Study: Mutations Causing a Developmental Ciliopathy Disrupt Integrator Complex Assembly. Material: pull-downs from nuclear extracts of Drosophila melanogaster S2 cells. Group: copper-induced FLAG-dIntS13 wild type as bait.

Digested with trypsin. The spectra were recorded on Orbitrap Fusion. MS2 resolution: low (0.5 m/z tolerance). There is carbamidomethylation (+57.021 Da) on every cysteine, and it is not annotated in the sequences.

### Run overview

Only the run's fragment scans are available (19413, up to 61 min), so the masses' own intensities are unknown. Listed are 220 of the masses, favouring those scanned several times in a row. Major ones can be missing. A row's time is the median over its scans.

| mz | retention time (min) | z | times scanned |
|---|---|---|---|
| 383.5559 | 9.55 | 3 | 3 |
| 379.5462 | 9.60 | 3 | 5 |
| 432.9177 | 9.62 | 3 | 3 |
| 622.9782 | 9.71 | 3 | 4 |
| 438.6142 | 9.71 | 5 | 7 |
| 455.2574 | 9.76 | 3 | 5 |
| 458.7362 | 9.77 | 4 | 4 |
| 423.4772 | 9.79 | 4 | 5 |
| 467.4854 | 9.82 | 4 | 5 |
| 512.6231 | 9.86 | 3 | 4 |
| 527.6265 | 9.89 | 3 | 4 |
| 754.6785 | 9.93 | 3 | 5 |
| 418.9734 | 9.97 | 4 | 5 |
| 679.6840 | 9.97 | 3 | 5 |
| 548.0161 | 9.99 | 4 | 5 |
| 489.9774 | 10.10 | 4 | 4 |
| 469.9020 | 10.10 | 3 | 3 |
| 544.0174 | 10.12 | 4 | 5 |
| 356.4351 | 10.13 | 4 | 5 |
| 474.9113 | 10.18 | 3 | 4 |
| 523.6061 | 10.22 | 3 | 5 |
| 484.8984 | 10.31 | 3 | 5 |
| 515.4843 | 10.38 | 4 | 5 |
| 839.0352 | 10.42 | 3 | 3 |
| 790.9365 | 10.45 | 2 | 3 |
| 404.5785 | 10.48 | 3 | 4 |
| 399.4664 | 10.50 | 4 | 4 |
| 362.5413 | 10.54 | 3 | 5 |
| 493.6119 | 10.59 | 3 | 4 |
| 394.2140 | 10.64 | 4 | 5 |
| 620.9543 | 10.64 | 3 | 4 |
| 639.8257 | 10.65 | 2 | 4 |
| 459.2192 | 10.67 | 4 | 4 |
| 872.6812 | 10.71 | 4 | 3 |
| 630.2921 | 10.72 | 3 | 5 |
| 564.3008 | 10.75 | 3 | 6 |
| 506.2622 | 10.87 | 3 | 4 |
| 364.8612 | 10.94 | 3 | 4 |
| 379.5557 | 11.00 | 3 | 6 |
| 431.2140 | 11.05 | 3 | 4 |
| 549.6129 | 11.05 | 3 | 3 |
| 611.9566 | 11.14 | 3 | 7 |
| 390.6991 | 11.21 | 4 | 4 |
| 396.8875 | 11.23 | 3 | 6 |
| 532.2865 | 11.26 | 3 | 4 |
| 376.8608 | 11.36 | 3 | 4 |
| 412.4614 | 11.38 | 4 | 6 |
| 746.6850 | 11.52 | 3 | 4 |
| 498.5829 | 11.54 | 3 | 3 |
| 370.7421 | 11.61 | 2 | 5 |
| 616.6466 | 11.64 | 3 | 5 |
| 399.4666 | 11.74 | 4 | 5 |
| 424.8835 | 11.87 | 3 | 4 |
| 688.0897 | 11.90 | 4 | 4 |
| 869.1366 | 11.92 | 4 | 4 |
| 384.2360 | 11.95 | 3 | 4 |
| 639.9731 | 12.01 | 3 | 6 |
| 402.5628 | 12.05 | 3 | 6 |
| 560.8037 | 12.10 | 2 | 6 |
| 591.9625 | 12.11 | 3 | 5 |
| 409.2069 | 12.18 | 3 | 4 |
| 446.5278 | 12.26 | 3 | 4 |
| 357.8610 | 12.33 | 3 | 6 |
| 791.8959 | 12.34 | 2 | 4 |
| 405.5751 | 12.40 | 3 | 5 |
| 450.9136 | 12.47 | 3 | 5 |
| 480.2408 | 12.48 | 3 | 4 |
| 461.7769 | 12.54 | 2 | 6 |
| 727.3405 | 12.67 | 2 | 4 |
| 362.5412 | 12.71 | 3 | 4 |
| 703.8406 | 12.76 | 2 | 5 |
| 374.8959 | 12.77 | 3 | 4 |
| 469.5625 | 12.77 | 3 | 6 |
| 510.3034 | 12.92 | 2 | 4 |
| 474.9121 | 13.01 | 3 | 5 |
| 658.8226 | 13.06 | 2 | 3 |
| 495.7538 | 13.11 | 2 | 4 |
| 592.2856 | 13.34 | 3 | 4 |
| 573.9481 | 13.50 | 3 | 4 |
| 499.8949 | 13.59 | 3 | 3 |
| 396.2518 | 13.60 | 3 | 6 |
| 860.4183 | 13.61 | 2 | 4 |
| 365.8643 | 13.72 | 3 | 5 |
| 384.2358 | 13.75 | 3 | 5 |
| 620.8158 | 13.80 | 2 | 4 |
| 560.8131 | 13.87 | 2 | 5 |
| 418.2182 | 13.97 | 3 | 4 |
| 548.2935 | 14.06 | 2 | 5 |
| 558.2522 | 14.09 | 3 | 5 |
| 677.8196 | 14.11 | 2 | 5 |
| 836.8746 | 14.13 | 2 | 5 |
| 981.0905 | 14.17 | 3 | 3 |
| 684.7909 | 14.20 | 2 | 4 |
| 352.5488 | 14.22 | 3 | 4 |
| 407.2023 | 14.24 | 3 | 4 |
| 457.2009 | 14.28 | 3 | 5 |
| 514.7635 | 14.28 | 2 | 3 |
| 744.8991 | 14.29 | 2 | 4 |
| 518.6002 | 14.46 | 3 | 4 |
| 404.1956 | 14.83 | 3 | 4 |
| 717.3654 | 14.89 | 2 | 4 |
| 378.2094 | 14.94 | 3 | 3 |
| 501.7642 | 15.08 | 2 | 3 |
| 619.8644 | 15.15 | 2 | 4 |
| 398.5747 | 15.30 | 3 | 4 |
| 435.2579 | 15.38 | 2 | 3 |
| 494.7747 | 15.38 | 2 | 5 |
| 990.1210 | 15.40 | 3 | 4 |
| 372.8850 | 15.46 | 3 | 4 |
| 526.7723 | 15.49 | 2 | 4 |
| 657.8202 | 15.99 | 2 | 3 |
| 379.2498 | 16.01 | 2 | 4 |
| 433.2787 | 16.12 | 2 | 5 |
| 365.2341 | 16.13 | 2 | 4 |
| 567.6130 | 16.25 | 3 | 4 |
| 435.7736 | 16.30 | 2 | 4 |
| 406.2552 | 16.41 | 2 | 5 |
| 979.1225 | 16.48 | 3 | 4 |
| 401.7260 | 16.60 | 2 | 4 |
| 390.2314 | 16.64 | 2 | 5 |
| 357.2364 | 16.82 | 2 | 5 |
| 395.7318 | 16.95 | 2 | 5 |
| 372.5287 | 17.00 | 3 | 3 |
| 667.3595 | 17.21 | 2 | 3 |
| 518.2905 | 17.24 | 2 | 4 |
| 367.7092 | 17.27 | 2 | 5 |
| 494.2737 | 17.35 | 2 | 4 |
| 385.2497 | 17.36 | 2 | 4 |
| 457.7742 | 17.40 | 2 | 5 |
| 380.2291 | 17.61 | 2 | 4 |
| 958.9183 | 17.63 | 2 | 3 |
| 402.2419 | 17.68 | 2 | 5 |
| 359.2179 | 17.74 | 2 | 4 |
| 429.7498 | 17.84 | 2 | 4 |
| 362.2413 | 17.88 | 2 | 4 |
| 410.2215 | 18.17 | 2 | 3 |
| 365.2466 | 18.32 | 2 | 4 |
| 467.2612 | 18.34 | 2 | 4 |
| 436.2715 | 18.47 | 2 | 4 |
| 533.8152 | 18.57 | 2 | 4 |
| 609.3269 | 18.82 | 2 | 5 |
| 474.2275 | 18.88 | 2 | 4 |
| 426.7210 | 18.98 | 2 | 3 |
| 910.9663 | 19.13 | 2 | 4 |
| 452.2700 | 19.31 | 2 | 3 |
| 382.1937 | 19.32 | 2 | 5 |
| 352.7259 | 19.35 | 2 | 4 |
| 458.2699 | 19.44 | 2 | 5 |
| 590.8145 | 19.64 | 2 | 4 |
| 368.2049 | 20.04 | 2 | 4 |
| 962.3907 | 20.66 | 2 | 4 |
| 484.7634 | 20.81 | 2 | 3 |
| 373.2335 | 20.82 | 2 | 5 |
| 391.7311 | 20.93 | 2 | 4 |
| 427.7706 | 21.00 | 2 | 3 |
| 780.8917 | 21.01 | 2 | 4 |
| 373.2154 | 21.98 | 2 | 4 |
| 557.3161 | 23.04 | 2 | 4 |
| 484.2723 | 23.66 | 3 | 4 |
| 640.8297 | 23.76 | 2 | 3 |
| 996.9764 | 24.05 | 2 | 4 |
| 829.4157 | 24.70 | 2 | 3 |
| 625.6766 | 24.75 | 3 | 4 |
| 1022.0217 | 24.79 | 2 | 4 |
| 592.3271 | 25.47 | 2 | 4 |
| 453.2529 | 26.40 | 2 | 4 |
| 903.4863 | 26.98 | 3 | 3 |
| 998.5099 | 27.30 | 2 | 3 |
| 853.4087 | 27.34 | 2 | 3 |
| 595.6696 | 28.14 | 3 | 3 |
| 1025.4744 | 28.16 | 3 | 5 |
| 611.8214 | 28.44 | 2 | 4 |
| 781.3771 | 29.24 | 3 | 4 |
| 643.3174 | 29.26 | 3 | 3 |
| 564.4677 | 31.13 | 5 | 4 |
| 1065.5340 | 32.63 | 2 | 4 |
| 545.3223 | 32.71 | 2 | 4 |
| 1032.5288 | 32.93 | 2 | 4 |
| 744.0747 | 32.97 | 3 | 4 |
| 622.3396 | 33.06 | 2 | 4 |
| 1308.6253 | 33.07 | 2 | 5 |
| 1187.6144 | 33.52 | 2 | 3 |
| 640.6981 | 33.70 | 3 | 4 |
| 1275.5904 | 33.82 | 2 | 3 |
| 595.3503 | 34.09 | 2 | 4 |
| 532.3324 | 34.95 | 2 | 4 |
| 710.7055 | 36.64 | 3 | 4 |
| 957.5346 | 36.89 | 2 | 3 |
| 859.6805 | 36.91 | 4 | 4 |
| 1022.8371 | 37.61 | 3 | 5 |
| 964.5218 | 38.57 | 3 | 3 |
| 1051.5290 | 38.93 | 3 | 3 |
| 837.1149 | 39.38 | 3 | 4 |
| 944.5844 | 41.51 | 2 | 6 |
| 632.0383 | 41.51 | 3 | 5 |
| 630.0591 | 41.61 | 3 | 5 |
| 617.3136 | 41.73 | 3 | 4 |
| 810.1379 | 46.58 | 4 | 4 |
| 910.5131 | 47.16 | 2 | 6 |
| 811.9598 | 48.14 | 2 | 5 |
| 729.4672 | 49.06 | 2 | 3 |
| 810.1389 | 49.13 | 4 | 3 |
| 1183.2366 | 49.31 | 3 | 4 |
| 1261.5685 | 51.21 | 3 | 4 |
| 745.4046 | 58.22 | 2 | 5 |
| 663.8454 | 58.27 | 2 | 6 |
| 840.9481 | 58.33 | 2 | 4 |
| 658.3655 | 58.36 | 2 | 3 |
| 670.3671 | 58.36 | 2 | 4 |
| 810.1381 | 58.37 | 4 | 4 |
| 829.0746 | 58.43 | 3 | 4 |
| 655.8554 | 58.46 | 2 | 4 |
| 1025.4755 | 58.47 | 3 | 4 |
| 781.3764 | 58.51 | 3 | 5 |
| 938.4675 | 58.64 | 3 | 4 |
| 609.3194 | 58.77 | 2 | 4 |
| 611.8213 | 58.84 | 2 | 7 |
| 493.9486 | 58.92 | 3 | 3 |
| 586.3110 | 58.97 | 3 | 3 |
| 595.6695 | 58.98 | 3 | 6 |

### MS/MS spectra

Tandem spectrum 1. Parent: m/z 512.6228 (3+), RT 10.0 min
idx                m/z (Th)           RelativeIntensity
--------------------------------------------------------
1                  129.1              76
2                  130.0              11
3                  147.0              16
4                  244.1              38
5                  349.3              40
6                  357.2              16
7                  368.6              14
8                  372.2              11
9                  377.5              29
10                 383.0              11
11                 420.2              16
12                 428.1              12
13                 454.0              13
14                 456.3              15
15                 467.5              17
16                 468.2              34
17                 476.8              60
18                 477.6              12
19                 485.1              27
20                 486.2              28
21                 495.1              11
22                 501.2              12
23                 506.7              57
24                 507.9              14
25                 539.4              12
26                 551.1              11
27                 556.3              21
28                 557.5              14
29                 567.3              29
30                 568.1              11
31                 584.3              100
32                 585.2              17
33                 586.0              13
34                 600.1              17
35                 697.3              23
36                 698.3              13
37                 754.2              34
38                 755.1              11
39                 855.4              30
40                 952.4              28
Ions assigned: 129.1 y1-18; 147.0 y1; 244.1 y2; 349.3 y6(2+); 372.2 y3; 377.5 y7(2+); 420.2 b8(2+); 428.1 y8(2+); 476.8 y9(2+); 485.1 b4; 486.2 y4; 506.7 prec-18(3+); 556.3 a5; 567.3 b5-17; 568.1 b5-17+i; 584.3 b5; 585.2 b5+i; 697.3 y6; 698.3 y6+i; 754.2 y7; 755.1 y7+i; 855.4 y8; 952.4 y9
Proposed peptide: KIENVPTGPNNKPK, probability 99%
From: Peptidyl-prolyl cis-trans isomerase (Dmel\CG17266, Q4V5H1)

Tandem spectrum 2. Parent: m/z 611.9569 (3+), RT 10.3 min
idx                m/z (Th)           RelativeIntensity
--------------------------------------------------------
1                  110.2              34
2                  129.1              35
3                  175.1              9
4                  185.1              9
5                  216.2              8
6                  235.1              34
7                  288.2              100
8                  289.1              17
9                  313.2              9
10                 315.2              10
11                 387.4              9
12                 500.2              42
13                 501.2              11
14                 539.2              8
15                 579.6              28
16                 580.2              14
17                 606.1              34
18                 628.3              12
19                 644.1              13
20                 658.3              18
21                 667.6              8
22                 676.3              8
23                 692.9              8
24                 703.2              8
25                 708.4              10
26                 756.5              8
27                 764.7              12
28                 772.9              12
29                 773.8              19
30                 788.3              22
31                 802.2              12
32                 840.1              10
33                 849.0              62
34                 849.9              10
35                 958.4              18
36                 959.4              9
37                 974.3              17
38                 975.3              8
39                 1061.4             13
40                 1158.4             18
Ions assigned: 110.2 immonium H; 175.1 y1; 235.1 b2; 288.2 y2; 387.4 b7(2+); 500.2 y4; 501.2 y4+i; 579.6 y10(2+); 606.1 prec-18(3+); 628.3 y5; 644.1 y11(2+); 658.3 b6-18; 667.6 b12(2+); 676.3 b6; 692.9 y12(2+); 756.5 b7-17; 764.7 b14-18(2+); 773.8 b14(2+); 788.3 y6; 840.1 y15-18(2+); 849.0 y15(2+); 974.3 y8; 975.3 y8+i; 1061.4 y9; 1158.4 y10
Proposed peptide: HPSKPEPSGECQPDLR, probability 99%
From: Chromatin assembly factor 1 p55 subunit (Caf1-55, Q24572)

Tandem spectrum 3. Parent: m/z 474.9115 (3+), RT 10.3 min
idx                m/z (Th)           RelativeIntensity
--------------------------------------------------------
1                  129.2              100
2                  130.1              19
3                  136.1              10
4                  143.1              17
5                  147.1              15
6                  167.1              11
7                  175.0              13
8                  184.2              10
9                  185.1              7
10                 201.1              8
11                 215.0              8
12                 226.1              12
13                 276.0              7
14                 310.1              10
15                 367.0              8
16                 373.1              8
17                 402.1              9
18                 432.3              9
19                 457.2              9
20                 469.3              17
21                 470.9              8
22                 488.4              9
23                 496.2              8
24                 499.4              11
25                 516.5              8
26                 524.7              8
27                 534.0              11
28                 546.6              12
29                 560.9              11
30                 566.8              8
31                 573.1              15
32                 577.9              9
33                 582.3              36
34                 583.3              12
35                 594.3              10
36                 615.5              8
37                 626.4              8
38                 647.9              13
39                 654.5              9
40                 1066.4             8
Ions assigned: 129.2 y1-18; 136.1 immonium Y; 147.1 y1; 201.1 b5(3+); 310.1 y2; 432.3 y10(3+); 457.2 y3; 469.3 prec-18(3+); 524.7 y8-18(2+); 534.0 y8(2+); 582.3 y9(2+); 594.3 y4; 647.9 y10(2+); 1066.4 y8
Proposed peptide: KMPDKTQHFYK, probability 99%
From: Integrator complex subunit 14 (IntS14, Q9VPY0)

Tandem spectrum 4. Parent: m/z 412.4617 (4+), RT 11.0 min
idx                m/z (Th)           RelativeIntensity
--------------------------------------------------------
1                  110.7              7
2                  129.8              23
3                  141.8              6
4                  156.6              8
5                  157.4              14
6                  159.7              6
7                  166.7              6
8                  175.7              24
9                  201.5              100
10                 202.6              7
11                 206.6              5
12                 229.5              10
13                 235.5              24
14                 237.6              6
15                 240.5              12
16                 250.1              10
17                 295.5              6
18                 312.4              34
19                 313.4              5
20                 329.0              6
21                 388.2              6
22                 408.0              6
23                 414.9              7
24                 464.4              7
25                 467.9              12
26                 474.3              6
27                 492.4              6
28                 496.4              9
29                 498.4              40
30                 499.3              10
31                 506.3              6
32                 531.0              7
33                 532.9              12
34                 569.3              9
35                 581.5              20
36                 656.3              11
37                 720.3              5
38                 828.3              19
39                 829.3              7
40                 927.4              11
Ions assigned: 156.6 y2(2+); 250.1 y4(2+); 312.4 y2; 329.0 y6(2+); 388.2 y11(3+); 408.0 prec-18(4+); 414.9 y8(2+); 464.4 y9(2+); 496.4 b9(2+); 498.4 y4; 499.3 y4+i; 531.0 b10-18(2+); 532.9 y10(2+); 569.3 y5; 581.5 y11(2+); 656.3 y6; 720.3 b6; 828.3 y8; 829.3 y8+i; 927.4 y9
Proposed peptide: DIEKPHVGDSASVHR, probability 99%
From: Small ribosomal subunit protein uS10 (RpS20, P55828)

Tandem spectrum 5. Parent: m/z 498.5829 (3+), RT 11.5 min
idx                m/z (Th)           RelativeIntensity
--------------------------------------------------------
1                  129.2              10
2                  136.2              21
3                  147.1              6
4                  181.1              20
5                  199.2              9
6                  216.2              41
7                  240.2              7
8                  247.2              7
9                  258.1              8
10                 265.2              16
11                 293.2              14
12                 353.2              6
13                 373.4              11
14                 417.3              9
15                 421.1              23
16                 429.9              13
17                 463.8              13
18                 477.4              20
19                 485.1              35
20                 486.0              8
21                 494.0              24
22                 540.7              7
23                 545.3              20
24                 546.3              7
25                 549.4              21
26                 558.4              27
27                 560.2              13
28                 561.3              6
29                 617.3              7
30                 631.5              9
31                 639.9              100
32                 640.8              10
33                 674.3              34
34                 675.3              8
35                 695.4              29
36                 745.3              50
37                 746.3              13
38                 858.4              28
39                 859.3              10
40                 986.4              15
Ions assigned: 136.2 immonium Y; 147.1 y1; 199.2 b2-17; 216.2 b2; 373.4 y6(2+); 417.3 y3; 429.9 y7(2+); 494.0 y8(2+); 545.3 y4; 546.3 y4+i; 549.4 y9-18(2+); 558.4 y9(2+); 639.9 y10(2+); 674.3 y5; 675.3 y5+i; 745.3 y6; 746.3 y6+i; 858.4 y7; 859.3 y7+i; 986.4 y8
Proposed peptide: SQYEQLAEQNRK, probability 99%
From: Keratin, type I cytoskeletal 10 (KRT10, P13645, Homo sapiens) (or a close relative), a common contaminant

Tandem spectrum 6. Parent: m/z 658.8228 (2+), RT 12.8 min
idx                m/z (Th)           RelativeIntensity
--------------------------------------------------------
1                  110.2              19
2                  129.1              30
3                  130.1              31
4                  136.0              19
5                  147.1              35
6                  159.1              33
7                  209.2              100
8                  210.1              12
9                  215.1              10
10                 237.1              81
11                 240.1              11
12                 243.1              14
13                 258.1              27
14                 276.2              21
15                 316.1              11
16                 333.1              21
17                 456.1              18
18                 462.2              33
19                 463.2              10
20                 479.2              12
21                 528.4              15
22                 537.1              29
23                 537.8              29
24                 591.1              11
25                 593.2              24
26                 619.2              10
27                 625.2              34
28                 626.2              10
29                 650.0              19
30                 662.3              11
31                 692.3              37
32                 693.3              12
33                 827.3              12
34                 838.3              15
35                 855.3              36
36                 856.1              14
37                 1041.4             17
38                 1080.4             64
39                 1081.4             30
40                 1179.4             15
Ions assigned: 129.1 y1-18; 136.0 immonium Y; 147.1 y1; 159.1 immonium W; 209.2 a2; 237.1 b2; 258.1 y2-18; 276.2 y2; 333.1 b3-18; 462.2 y3; 463.2 y3+i; 479.2 b4; 593.2 b5; 625.2 y4; 626.2 y4+i; 650.0 prec-18(2+); 692.3 b6; 693.3 b6+i; 838.3 y6 or b7-17; 855.3 b7; 856.1 b7+i; 1041.4 b8; 1080.4 y8; 1081.4 y8+i; 1179.4 y9
Proposed peptide: HVNQNVYWEK, probability 99%
From: Integrator complex subunit 10 (IntS10, Q9VZM7)

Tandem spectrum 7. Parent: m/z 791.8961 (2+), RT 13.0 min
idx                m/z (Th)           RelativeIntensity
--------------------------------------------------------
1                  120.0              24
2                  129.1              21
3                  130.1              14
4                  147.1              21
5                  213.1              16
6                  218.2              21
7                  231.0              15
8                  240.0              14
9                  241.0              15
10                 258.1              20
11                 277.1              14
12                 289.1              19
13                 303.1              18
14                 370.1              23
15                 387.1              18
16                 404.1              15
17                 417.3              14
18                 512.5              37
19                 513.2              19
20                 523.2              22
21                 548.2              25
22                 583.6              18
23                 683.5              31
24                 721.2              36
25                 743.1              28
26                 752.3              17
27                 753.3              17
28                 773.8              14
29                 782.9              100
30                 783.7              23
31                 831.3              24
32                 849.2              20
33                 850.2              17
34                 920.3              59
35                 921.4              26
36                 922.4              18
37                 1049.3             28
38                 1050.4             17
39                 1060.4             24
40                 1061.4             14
Ions assigned: 129.1 y1-18; 147.1 y1; 218.2 y2; 289.1 y3; 417.3 y4; 523.2 b6; 752.3 b8; 782.9 prec-18(2+); 831.3 y9; 1060.4 y11; 1061.4 y11+i
Proposed peptide: PPASAVNN[+0.9840]SNAAAQAAK, probability 65%; else PPASAVN[+0.9840]NSNAAAQAAK, probability 25%
These differ only in where the modification sits.
From: LD41464p (Dmel\CG17002, Q7JQT8)

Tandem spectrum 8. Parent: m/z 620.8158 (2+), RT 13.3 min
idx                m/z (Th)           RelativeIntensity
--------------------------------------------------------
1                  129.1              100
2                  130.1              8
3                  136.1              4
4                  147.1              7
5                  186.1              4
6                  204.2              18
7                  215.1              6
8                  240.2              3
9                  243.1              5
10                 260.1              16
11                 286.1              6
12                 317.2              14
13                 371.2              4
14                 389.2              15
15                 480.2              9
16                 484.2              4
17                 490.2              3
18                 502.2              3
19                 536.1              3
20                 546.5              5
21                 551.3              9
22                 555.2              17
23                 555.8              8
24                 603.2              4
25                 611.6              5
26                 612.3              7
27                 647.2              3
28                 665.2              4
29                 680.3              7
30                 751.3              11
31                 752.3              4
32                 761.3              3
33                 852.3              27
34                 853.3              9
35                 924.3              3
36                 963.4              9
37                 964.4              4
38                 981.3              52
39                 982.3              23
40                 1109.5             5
Ions assigned: 129.1 y1-18; 136.1 immonium Y; 147.1 y1; 186.1 y2-18; 204.2 y2; 243.1 b2-17; 260.1 b2; 317.2 y3; 371.2 b3-18; 389.2 b3; 480.2 y4; 490.2 b4; 551.3 y5; 555.2 y10(2+); 680.3 y6; 751.3 y7; 752.3 y7+i; 761.3 b7; 852.3 y8; 853.3 y8+i; 924.3 b8; 963.4 y9-18; 981.3 y9; 982.3 y9+i; 1109.5 y10
Proposed peptide: MKETAEAYLGK, probability 99%
From: Heat shock 70 kDa protein cognate 4 (Hsc70-4, P11147) (or a close relative)

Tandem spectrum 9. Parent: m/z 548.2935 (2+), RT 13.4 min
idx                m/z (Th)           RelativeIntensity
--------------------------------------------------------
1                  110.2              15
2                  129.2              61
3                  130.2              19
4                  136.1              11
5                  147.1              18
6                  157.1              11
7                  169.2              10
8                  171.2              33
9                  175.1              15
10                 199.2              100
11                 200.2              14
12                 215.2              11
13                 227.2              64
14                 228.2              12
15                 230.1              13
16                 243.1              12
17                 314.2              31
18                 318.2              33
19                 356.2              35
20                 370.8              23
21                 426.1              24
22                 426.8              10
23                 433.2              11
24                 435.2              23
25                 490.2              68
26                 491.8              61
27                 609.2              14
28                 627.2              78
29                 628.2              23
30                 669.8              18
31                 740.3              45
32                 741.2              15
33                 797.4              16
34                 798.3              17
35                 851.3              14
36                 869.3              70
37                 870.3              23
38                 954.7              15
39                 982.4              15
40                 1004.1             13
Ions assigned: 147.1 y1; 199.2 a2; 227.2 b2; 243.1 y3-18; 314.2 y7(2+); 318.2 y4; 356.2 b3; 370.8 y8(2+); 433.2 y5; 435.2 y9(2+); 490.2 y6; 491.8 y10(2+); 609.2 y7-18; 627.2 y7; 628.2 y7+i; 740.3 y8; 741.2 y8+i; 851.3 y9-18; 869.3 y9; 870.3 y9+i; 982.4 y10
Proposed peptide: LLELHGDGGGK, probability 99%
From: Small ribosomal subunit protein eS1 (RpS3A, P55830)

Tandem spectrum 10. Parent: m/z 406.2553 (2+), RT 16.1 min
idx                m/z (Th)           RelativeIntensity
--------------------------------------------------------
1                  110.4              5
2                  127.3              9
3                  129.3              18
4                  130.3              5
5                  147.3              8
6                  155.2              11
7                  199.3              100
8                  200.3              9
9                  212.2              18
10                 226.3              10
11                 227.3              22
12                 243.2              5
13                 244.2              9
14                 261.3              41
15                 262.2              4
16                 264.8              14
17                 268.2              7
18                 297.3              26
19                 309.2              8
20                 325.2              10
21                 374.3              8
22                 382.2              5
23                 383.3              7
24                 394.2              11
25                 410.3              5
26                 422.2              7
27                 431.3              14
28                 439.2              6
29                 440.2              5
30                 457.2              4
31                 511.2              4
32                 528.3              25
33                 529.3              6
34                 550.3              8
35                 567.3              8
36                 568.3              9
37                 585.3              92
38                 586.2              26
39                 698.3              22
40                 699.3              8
Ions assigned: 147.3 y1; 199.3 a2; 227.3 b2; 243.2 y2-18; 244.2 y2-17; 261.3 y2; 264.8 y5(2+); 374.3 y3; 410.3 a5; 431.3 y4; 511.2 y5-17; 528.3 y5; 529.3 y5+i; 568.3 y6-17; 585.3 y6; 586.2 y6+i; 698.3 y7; 699.3 y7+i
Proposed peptide: LLGPGLNK, probability 99%
From: Large ribosomal subunit protein uL1 (RpL10Ab, Q9VTP4) (or a close relative)

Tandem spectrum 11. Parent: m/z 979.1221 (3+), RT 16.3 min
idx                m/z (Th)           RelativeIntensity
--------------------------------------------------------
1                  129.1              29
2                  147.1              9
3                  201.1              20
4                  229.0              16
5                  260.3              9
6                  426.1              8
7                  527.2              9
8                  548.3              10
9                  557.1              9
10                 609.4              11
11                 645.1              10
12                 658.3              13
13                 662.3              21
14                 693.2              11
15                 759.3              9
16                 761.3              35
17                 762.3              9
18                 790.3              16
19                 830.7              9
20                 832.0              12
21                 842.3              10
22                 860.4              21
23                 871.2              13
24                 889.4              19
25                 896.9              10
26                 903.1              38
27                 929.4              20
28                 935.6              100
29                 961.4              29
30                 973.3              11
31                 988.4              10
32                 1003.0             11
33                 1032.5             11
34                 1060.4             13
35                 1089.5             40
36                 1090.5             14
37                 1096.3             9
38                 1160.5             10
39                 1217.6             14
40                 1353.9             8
Ions assigned: 129.1 y1-18; 147.1 y1; 548.3 y5; 609.4 y13(2+); 662.3 y6; 759.3 b16(2+); 761.3 y7; 762.3 y7+i; 860.4 y8; 961.4 y9; 973.3 prec-18(3+); 1032.5 y10; 1089.5 y11; 1090.5 y11+i; 1160.5 y12; 1217.6 y13
Proposed peptide: KMPPCATSADEAGSGGGSGGAGATVVNNSSLK, probability 90%
From: non-specific serine/threonine protein kinase (Tlk, B7Z126)

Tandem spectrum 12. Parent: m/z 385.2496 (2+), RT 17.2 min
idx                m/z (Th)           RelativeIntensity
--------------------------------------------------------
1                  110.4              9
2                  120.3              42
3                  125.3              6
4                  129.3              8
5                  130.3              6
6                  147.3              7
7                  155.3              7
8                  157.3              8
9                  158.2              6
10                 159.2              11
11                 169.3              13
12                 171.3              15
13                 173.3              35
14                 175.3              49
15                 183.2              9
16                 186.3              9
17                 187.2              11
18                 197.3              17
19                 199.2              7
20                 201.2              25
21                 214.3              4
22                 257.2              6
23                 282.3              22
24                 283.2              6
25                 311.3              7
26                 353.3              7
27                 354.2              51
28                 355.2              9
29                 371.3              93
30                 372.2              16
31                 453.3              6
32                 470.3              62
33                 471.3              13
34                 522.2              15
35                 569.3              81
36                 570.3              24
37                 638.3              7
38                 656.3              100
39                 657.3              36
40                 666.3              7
Ions assigned: 173.3 a2; 175.3 y1; 183.2 b2-18; 201.2 b2; 257.2 y2-17; 282.3 b3-18; 353.3 y3-18; 371.3 y3; 372.2 y3+i; 453.3 y4-17; 470.3 y4; 471.3 y4+i; 569.3 y5; 570.3 y5+i; 638.3 y6-18; 656.3 y6; 657.3 y6+i
Proposed peptide: LSVVPVR, probability 99%
From: Small ribosomal subunit protein uS5 (RpS2, P31009)

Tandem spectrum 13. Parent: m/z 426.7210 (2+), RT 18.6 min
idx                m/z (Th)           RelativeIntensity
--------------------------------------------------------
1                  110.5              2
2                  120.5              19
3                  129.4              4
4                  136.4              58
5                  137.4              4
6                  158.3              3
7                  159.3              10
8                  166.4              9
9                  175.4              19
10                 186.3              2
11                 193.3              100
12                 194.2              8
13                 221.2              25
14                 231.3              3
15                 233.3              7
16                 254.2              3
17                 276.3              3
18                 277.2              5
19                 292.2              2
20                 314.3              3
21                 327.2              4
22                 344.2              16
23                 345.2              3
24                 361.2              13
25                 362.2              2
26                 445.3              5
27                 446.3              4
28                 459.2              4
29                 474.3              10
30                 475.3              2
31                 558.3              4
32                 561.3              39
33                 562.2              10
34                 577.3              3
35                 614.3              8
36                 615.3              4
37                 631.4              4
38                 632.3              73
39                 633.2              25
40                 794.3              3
Ions assigned: 136.4 immonium Y; 159.3 immonium W; 175.4 y1; 193.3 a2; 221.2 b2; 292.2 b3; 344.2 y2-17; 361.2 y2; 362.2 y2+i; 474.3 y3; 475.3 y3+i; 561.3 y4; 562.2 y4+i; 614.3 y5-18; 632.3 y5; 633.2 y5+i
Proposed peptide: GYASIWR, probability 99%
From: SOSS complex subunit B homolog (CG5181, Q9VM17)

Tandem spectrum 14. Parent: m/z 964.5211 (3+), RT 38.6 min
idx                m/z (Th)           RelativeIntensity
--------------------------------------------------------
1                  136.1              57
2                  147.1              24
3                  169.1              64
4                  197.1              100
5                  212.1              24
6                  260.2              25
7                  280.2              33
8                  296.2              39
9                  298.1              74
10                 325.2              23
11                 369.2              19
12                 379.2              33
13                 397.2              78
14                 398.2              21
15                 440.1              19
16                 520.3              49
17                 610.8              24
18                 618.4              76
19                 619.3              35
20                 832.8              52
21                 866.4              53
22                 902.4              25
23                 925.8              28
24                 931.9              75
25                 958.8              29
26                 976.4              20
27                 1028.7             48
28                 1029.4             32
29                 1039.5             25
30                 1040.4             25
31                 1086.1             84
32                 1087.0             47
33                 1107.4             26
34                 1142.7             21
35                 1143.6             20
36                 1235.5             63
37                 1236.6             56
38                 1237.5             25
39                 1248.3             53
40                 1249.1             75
Ions assigned: 136.1 immonium Y; 147.1 y1; 169.1 a2; 197.1 b2; 260.2 y2; 296.2 b3; 369.2 a4; 379.2 b4-18; 397.2 b4; 398.2 b4+i; 520.3 y8(2+); 610.8 b12(2+); 618.4 y10(2+); 866.4 y22(3+); 902.4 y7; 958.8 prec-18(3+); 1028.7 y17(2+); 1039.5 y8; 1086.1 y18(2+); 1107.4 b11; 1142.7 y19(2+); 1235.5 y10; 1236.6 y10+i; 1248.3 y21(2+)
Proposed peptide: VPVTPNLN[+0.9840]GTILCYLPVHCIQQLLK, probability 95%
From: Integrator complex subunit 2 (IntS2, Q9VX31)

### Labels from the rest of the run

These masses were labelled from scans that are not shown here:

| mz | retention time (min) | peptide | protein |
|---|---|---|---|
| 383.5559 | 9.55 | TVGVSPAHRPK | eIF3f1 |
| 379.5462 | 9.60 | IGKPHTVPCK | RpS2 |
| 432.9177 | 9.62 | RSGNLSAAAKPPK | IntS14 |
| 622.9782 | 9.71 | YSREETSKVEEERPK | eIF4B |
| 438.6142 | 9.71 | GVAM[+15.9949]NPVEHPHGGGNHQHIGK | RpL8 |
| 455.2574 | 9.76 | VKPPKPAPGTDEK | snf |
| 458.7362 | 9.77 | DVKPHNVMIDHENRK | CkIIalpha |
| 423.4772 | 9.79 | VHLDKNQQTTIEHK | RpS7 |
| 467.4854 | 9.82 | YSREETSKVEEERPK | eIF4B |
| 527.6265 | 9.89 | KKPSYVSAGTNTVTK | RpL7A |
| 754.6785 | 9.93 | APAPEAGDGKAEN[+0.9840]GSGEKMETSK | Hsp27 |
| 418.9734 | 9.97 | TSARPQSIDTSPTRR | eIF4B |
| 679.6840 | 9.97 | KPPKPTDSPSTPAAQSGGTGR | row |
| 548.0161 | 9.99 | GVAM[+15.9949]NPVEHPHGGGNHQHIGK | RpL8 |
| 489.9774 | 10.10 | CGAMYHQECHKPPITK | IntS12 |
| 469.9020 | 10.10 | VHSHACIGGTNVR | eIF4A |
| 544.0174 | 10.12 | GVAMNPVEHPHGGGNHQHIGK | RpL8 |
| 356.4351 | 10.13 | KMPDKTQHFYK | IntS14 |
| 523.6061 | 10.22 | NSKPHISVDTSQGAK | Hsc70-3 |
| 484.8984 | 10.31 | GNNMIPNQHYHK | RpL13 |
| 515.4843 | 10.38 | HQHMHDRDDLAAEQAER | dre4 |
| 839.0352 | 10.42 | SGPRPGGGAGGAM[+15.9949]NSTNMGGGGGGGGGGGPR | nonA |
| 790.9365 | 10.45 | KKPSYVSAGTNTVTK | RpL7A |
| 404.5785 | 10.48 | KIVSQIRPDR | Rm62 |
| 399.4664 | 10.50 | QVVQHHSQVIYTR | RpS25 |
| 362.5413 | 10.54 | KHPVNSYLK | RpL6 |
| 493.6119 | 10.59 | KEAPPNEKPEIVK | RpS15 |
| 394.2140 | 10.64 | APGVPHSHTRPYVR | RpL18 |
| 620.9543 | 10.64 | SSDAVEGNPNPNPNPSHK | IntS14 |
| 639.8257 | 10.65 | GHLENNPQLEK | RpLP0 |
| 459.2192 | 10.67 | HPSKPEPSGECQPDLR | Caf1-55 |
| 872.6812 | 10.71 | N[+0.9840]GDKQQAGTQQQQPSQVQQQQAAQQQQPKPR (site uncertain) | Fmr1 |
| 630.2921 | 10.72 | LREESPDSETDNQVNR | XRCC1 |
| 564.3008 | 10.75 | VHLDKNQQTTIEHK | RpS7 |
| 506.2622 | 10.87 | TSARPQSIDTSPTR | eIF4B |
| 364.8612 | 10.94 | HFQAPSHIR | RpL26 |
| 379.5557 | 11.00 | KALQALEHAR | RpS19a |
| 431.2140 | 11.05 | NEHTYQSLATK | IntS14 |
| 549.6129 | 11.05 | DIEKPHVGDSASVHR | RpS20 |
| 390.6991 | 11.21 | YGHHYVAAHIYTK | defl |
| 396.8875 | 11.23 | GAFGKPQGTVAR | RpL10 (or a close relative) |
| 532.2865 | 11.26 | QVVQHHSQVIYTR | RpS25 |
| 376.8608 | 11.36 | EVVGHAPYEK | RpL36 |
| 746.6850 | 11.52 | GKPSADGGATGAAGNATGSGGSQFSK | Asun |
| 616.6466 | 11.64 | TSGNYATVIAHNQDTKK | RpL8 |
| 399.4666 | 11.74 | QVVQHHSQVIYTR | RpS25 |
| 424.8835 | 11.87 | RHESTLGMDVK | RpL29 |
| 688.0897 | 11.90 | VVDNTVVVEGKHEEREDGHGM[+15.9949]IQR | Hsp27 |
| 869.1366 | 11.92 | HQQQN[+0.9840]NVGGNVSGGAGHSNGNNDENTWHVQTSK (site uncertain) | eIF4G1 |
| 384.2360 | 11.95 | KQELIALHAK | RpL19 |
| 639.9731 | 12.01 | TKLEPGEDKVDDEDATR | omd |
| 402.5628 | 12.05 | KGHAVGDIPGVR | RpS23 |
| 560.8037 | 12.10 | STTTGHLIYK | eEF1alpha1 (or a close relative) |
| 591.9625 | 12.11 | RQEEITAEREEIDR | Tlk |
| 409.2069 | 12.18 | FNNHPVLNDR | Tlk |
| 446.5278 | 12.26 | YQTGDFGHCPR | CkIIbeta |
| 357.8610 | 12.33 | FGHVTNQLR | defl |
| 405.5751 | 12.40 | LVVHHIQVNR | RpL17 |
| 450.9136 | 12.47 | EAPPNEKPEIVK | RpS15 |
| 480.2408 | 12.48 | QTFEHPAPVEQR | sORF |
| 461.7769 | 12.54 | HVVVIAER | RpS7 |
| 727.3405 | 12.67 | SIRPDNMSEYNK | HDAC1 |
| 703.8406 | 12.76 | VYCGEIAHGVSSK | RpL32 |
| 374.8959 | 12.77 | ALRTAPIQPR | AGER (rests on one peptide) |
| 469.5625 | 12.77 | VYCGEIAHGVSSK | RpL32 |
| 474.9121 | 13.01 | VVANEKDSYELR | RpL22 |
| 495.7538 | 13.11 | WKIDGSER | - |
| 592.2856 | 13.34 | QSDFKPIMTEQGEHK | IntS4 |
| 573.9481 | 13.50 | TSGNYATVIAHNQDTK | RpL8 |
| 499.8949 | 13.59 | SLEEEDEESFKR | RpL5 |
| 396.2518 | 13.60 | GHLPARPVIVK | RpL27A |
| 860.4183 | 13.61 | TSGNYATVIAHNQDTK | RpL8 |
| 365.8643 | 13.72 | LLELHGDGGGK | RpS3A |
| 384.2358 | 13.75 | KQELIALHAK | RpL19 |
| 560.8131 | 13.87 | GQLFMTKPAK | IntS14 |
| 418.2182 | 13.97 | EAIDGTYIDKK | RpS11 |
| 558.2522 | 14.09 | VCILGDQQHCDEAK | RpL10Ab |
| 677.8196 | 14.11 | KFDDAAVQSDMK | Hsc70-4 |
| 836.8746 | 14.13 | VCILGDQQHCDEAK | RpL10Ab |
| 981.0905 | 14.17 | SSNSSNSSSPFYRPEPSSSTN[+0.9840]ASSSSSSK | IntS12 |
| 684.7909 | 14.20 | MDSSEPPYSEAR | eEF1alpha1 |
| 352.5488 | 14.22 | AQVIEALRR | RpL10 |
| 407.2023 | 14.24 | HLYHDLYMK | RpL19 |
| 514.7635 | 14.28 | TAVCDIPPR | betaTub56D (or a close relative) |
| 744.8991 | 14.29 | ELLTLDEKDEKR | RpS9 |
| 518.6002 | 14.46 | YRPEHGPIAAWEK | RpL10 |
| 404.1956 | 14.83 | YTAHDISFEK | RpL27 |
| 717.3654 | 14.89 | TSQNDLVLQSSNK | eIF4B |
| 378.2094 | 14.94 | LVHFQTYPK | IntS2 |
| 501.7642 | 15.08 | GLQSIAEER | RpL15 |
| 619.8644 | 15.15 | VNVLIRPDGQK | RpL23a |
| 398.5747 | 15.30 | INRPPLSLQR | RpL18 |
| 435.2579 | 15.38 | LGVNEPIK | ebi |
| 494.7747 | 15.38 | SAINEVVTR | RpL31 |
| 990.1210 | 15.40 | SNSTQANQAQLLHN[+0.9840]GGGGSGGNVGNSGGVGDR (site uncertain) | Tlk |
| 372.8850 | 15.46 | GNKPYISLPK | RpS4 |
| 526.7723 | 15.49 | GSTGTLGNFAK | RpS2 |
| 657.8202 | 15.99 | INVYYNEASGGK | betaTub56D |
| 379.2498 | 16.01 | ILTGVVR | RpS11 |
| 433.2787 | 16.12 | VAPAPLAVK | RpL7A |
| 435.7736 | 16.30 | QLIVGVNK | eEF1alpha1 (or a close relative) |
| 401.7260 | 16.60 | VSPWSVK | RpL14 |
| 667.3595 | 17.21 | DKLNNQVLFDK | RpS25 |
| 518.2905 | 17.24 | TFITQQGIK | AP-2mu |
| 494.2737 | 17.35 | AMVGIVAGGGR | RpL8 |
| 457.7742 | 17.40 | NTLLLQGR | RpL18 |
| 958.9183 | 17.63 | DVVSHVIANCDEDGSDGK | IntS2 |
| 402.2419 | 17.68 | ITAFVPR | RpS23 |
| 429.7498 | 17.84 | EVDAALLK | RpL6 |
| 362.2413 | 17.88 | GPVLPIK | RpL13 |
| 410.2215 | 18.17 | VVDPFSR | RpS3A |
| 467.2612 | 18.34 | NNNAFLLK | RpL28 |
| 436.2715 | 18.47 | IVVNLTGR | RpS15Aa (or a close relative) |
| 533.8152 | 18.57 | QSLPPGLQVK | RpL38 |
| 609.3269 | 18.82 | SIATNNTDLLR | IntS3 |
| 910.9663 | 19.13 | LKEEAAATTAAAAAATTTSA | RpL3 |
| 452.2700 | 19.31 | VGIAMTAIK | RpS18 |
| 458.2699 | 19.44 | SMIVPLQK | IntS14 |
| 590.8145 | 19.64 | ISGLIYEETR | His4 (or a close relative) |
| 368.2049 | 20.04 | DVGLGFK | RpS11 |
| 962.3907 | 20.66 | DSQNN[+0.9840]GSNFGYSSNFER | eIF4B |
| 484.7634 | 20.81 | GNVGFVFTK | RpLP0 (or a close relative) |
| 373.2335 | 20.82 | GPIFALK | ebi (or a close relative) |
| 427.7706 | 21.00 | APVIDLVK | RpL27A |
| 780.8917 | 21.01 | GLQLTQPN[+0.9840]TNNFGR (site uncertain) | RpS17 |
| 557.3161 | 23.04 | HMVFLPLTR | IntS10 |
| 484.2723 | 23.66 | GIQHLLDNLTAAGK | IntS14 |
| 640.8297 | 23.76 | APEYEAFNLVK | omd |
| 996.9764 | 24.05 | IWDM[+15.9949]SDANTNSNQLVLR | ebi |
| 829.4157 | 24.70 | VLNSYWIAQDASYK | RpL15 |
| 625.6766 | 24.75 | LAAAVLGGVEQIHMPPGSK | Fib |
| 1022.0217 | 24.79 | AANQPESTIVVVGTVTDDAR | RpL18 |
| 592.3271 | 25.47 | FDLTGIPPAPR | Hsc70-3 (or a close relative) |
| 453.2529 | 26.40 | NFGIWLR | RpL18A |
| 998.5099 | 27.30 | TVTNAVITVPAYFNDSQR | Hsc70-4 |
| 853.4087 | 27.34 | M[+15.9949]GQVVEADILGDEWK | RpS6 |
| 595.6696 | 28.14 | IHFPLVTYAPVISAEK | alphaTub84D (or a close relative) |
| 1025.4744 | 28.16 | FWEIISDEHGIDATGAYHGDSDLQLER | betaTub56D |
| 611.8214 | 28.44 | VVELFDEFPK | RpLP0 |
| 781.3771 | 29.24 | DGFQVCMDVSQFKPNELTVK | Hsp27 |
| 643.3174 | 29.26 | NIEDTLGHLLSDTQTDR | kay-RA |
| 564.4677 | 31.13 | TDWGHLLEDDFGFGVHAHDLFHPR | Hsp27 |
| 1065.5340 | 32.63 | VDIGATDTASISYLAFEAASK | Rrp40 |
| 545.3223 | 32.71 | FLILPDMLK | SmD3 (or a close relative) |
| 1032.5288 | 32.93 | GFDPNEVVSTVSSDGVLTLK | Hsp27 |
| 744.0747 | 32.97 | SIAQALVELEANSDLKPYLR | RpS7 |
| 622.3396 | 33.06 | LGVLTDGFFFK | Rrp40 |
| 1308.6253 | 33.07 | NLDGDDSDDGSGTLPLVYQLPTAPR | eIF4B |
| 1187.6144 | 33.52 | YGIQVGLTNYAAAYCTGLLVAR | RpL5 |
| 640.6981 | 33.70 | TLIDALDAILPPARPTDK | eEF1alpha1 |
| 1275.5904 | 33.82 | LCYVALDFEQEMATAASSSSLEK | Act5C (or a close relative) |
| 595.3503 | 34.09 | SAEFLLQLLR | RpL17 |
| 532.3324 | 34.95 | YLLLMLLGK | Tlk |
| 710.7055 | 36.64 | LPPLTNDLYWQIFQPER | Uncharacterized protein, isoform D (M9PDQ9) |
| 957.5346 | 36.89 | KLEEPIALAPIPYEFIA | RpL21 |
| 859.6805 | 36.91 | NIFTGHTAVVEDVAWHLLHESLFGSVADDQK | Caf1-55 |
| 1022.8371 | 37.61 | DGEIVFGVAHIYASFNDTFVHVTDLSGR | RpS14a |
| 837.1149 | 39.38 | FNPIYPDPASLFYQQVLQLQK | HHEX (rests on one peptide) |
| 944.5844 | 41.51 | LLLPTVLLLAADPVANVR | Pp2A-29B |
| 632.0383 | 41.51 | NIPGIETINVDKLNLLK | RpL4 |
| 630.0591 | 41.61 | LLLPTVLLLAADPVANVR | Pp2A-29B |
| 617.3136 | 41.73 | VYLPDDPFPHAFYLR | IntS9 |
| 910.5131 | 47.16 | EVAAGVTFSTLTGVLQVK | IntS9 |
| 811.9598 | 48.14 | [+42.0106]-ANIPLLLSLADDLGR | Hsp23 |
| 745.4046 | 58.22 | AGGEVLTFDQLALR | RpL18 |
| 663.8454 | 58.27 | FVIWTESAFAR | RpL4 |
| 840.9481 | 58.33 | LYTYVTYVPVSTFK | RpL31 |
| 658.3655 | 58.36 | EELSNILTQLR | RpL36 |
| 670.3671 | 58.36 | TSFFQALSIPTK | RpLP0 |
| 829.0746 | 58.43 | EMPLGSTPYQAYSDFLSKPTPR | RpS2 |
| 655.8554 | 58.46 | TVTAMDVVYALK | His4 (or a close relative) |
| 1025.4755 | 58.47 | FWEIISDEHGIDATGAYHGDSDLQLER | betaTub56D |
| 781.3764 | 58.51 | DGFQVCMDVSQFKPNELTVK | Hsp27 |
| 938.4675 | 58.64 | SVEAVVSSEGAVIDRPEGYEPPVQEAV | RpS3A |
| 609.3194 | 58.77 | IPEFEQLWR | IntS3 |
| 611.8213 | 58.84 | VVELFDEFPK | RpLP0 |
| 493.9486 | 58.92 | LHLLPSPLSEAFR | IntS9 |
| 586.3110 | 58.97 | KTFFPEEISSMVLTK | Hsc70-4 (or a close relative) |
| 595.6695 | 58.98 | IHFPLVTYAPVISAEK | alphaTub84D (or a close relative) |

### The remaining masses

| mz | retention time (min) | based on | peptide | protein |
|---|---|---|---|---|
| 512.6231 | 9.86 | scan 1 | KIENVPTGPNNKPK | Peptidyl-prolyl cis-trans isomerase (Q4V5H1) |
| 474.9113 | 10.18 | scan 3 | KMPDKTQHFYK | IntS14 |
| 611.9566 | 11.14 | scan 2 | HPSKPEPSGECQPDLR | Caf1-55 |
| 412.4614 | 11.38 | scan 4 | DIEKPHVGDSASVHR | RpS20 |
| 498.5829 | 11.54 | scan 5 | SQYEQLAEQNRK | KRT10 of Homo sapiens (or a close relative), a contaminant |
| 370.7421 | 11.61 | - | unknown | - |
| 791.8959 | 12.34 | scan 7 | PPASAVNN[+0.9840]SNAAAQAAK (site uncertain) | LD41464p (Q7JQT8) |
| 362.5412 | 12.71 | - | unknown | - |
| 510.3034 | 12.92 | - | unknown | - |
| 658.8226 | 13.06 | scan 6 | HVNQNVYWEK | IntS10 |
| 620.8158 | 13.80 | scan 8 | MKETAEAYLGK | Hsc70-4 (or a close relative) |
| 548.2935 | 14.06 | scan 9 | LLELHGDGGGK | RpS3A |
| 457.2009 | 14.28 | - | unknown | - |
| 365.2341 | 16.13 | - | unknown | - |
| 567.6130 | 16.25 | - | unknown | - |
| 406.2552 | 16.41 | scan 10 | LLGPGLNK | RpL10Ab (or a close relative) |
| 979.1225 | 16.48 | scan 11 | KMPPCATSADEAGSGGGSGGAGATVVNNSSLK | Tlk |
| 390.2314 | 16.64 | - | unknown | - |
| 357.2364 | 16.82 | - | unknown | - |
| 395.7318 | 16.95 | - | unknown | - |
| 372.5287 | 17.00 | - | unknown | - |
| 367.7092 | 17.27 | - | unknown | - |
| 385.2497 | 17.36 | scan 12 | LSVVPVR | RpS2 |
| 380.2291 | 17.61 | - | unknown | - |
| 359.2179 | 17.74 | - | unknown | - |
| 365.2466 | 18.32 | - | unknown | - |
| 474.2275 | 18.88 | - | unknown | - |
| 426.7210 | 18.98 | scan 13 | GYASIWR | CG5181 |
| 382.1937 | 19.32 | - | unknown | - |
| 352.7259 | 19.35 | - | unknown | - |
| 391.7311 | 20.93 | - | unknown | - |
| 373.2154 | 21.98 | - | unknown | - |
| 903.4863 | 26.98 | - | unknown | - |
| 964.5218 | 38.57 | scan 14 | VPVTPNLN[+0.9840]GTILCYLPVHCIQQLLK | IntS2 |
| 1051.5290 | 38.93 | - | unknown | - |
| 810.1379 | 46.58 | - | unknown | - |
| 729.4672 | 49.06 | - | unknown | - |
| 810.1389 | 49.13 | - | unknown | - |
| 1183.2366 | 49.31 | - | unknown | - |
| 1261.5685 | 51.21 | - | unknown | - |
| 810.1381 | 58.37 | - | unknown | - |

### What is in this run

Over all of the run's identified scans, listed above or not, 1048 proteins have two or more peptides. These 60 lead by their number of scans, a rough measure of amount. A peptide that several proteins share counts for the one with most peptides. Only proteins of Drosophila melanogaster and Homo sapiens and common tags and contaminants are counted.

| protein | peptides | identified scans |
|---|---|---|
| Eukaryotic initiation factor 4B (eIF4B, Q7PLL3) | 33 | 177 |
| Elongation factor 1-alpha 1 (eEF1alpha1, P08736) | 19 | 151 |
| DNA topoisomerase 2 (Top2, P15348) | 69 | 135 |
| Heat shock 70 kDa protein cognate 4 (Hsc70-4, P11147) | 41 | 131 |
| Integrator complex subunit 14 (IntS14, Q9VPY0) | 37 | 126 |
| Integrator complex subunit 1 (IntS1, Q9W1C5) | 69 | 124 |
| Integrator complex subunit 3 (IntS3, Q7PLS8) | 57 | 123 |
| Protein asunder (Asun, Q9VEX5) | 43 | 119 |
| Tubulin alpha-3 chain (alphaTub84D, P06605) (or a close relative) | 25 | 111 |
| Integrator complex subunit 4 (IntS4, Q9W3E1) | 46 | 105 |
| Tubulin beta-1 chain (betaTub56D, Q24560) | 27 | 104 |
| Integrator complex subunit 2 (IntS2, Q9VX31) | 43 | 103 |
| Heat shock protein 27 (Hsp27, P02518) | 15 | 94 |
| Integrator complex subunit 7 (defl, Q9VT41) | 42 | 84 |
| Integrator complex subunit 9 (IntS9, Q95TS5) | 31 | 78 |
| Integrator complex subunit 5 (omd, Q9VFS6) | 33 | 74 |
| Large ribosomal subunit protein eL8 (RpL7A, P46223) | 18 | 71 |
| Large ribosomal subunit protein uL4 (RpL4, P09180) | 21 | 70 |
| Integrator complex subunit 8 (IntS8, A1ZAK1) | 37 | 69 |
| Eukaryotic translation initiation factor 4G1, isoform A (eIF4G1, O61380) | 48 | 67 |
| FACT complex subunit spt16 (dre4, Q8IRG6) | 44 | 67 |
| Integrator complex subunit 6 (IntS6, Q9W485) | 34 | 66 |
| FACT complex subunit Ssrp1 (Ssrp, Q05344) | 32 | 64 |
| Endoplasmic reticulum chaperone BiP (Hsc70-3, P29844) | 27 | 64 |
| F-box-like/WD repeat-containing protein ebi (ebi, Q95RJ9) | 17 | 63 |
| Small ribosomal subunit protein eS7 (RpS7, Q9VA91) | 14 | 63 |
| Integrator complex subunit 11 (IntS11, Q9VAH9) | 30 | 61 |
| Integrator complex subunit 10 (IntS10, Q9VZM7) | 24 | 59 |
| non-specific serine/threonine protein kinase (Tlk, B7Z126) | 21 | 58 |
| Large ribosomal subunit protein uL10 (RpLP0, P19889) | 16 | 58 |
| Paired amphipathic helix protein Sin3a (Sin3A, A0A0B4K765) | 41 | 56 |
| Serine/threonine-protein phosphatase PP2A 65 kDa regulatory subunit (Pp2A-29B, P36179) | 25 | 56 |
| U5 small nuclear ribonucleoprotein 200 kDa helicase (Brr2, Q9VUV9) | 46 | 55 |
| Small ribosomal subunit protein eS1 (RpS3A, P55830) | 18 | 55 |
| Small ribosomal subunit protein uS5 (RpS2, P31009) | 14 | 55 |
| Large ribosomal subunit protein uL1 (RpL10Ab, Q9VTP4) | 16 | 54 |
| Pre-mRNA-processing-splicing factor 8 (Prp8, A1Z8U0) | 45 | 53 |
| Cytokine-like nuclear factor N-PAC (Ndf, Q8T079) | 26 | 53 |
| Large ribosomal subunit protein uL2 (RpL8, Q9V3G1) | 11 | 52 |
| non-specific serine/threonine protein kinase (msn, Q9W002) | 36 | 48 |
| Homeotic protein female sterile (fs(1)h, P13709) | 27 | 47 |
| Large ribosomal subunit protein uL3 (RpL3, O16797) | 17 | 47 |
| Chromatin assembly factor 1 p55 subunit (Caf1-55, Q24572) | 20 | 45 |
| Large ribosomal subunit protein eL14 (RpL14, P55841) | 10 | 44 |
| Heat shock protein 26 (Hsp26, P02517) | 15 | 43 |
| Small ribosomal subunit protein eS4 (RpS4, P41042) | 15 | 43 |
| Small ribosomal subunit protein uS11A (RpS14a, C0HKA0) | 13 | 42 |
| Host cell factor (Hcf, Q9V4C8) | 33 | 41 |
| Heat shock protein 23 (Hsp23, P02516) | 14 | 41 |
| 40S ribosomal protein S15 (RpS15, Q7JZW2) | 6 | 41 |
| DnaJ-like-2, isoform A (Droj2, Q9VFV9) | 20 | 40 |
| Small ribosomal subunit protein eS6 (RpS6, P29327) | 12 | 39 |
| Large ribosomal subunit protein uL14 (RpL23, P48159) | 8 | 39 |
| ATP-dependent RNA helicase p62 (Rm62, P19109) | 27 | 38 |
| SD08724p (cindr, Q7YU85) | 23 | 38 |
| Replication factor C subunit 3 (RfC38, Q7KLW6) | 20 | 38 |
| Protein split ends (spen, Q8SX83) | 31 | 37 |
| Dynamin (shi, P27619) | 27 | 37 |
| 116 kDa U5 small nuclear ribonucleoprotein component (Dmel\CG4849, Q9VAX8) | 29 | 36 |
| Relative of woc, isoform C (row, A0A0B4KER0) | 27 | 36 |

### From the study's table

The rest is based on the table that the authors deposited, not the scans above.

**Proteins co-purifying with FLAG-tagged wild-type IntS13 (Asunder) from Drosophila S2 cell nuclear extracts**

IntS13, called Asunder in flies, is a subunit of Integrator. This multi-protein complex binds RNA polymerase II and cleaves and terminates nascent transcripts, including snRNAs and paused mRNAs. Drosophila S2 cells were engineered to express FLAG-tagged wild-type IntS13 from a copper-inducible promoter. Nuclear extracts were purified on anti-FLAG resin and compared with the same purification from untransfected S2 cells, so that background binders cancel out.

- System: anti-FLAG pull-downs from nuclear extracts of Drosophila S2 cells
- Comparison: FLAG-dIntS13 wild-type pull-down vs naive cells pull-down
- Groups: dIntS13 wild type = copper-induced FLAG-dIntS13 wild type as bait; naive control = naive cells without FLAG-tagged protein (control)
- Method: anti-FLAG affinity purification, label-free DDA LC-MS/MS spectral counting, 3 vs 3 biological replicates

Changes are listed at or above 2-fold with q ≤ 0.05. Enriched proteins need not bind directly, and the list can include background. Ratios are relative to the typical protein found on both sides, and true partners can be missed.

Of 1511 proteins compared, 42 were enriched.

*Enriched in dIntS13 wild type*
- IntS10 Integrator complex subunit 10 [Q9VZM7]	73-fold, 3/3 agree
- IntS14 Integrator complex subunit 14 [Q9VPY0]	62-fold, 3/3 agree
- IntS1 Integrator complex subunit 1 [Q9W1C5]	43-fold, 3/3 agree
- IntS6 Integrator complex subunit 6 [Q9W485]	35-fold, 3/3 agree
- Polr2A DNA-directed RNA polymerase II subunit RPB1 [P04052]	28-fold, 3/3 agree
- IntS8 Integrator complex subunit 8 [A1ZAK1]	23-fold, 3/3 agree
- IntS15 Integrator complex subunit 15 [Q9VPF9]	20-fold, 3/3 agree
- IntS9 Integrator complex subunit 9 [Q95TS5]	20-fold, 3/3 agree
- Asun Protein asunder [Q9VEX5]	19-fold, 3/3 agree
- omd Integrator complex subunit 5 [Q9VFS6]	18-fold, 3/3 agree
- IntS2 Integrator complex subunit 2 [Q9VX31]	17-fold, 3/3 agree
- IntS11 Integrator complex subunit 11 [Q9VAH9]	16-fold, 3/3 agree
- IntS4 Integrator complex subunit 4 [Q9W3E1]	16-fold, 3/3 agree
- defl Integrator complex subunit 7 [Q9VT41]	12-fold, 3/3 agree
- Hsp26 Heat shock protein 26 [P02517]	11-fold, 3/3 agree
- Hsp23 Heat shock protein 23, isoform B [M9NE68]	10-fold, 3/3 agree
- IntS3 Integrator complex subunit 3 [Q7PLS8]	10-fold, 3/3 agree
- CG5181 SOSS complex subunit B homolog [Q9VM17]	9.6-fold, 3/3 agree
- su(sable) FI21160p1 [M9W963]	8.5-fold, 3/3 agree
- Hsp27 Heat shock protein 27 [P02518]	5.6-fold, 3/3 agree
- spg Sponge, isoform F [A0A0B4KHD2]	4.5-fold, 3/3 agree
- IntS12 Integrator complex subunit 12 [Q9VBB3]	4.3-fold, 3/3 agree
- Hsp83 Heat shock protein 83, isoform B [M9PBL3]	3.9-fold, 3/3 agree
- crp Activator protein 4 [Q9V406]	3.8-fold, 3/3 agree
- Prp8 Pre-mRNA processing factor 8 [A1Z8U0]	3-fold, 3/3 agree
- mts Serine/threonine-protein phosphatase [X2JDI1]	2.9-fold, 3/3 agree
- Pp2A-29B Protein phosphatase PP2A regulatory subunit A [H5V8B8]	2.8-fold, 3/3 agree
- Brr2 U5 small nuclear ribonucleoprotein 200 kDa helicase [Q9VUV9]	2.6-fold, 3/3 agree
- fs(1)h Homeotic protein female sterile [P13709]	2.2-fold, 3/3 agree

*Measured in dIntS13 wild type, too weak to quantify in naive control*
- CG9853 Golgi to ER traffic protein 4 homolog [Q9VN19]	3/3 replicates
- hyd E3 ubiquitin-protein ligase hyd [P51592]	3/3 replicates
- Dis3-RA FI19082p1 [Q960A7]	3/3 replicates
- Iru E3 ubiquitin-protein ligase Iruka [Q9VHI7]	3/3 replicates
- Dmel\CG7945 CG7945, isoform A [Q95RY2]	3/3 replicates
- clone 2.45 Large proline-rich protein BAG6 [B7Z0D3]	3/3 replicates
- Dmel\CG2247 CG2247, isoform C [M9NED4]	3/3 replicates
- Hml Hemolectin [Q9U5D0]	3/3 replicates
- Dbp80 DEAD-box helicase Dbp80 [O61305]	3/3 replicates
- Lint-1 GM06687p [Q95S76]	3/3 replicates
- l(3)mbt Tumor-supressor protein [O76931]	3/3 replicates
- sno Protein strawberry notch [A8JUV0]	3/3 replicates
- dHspB8 LD37169p [Q9VWG1]	3/3 replicates

The bait recovers essentially the whole Integrator complex, IntS1 to IntS15 (IntS5 and IntS7 appear under the fly gene names omd and defl), along with the largest RNA polymerase II subunit Polr2A and a SOSS complex subunit B homologue. Small heat shock proteins (Hsp23, Hsp26, Hsp27) and Hsp83 are also enriched. This may reflect chaperones engaging the overexpressed bait or stress from copper induction, rather than stable Integrator partners.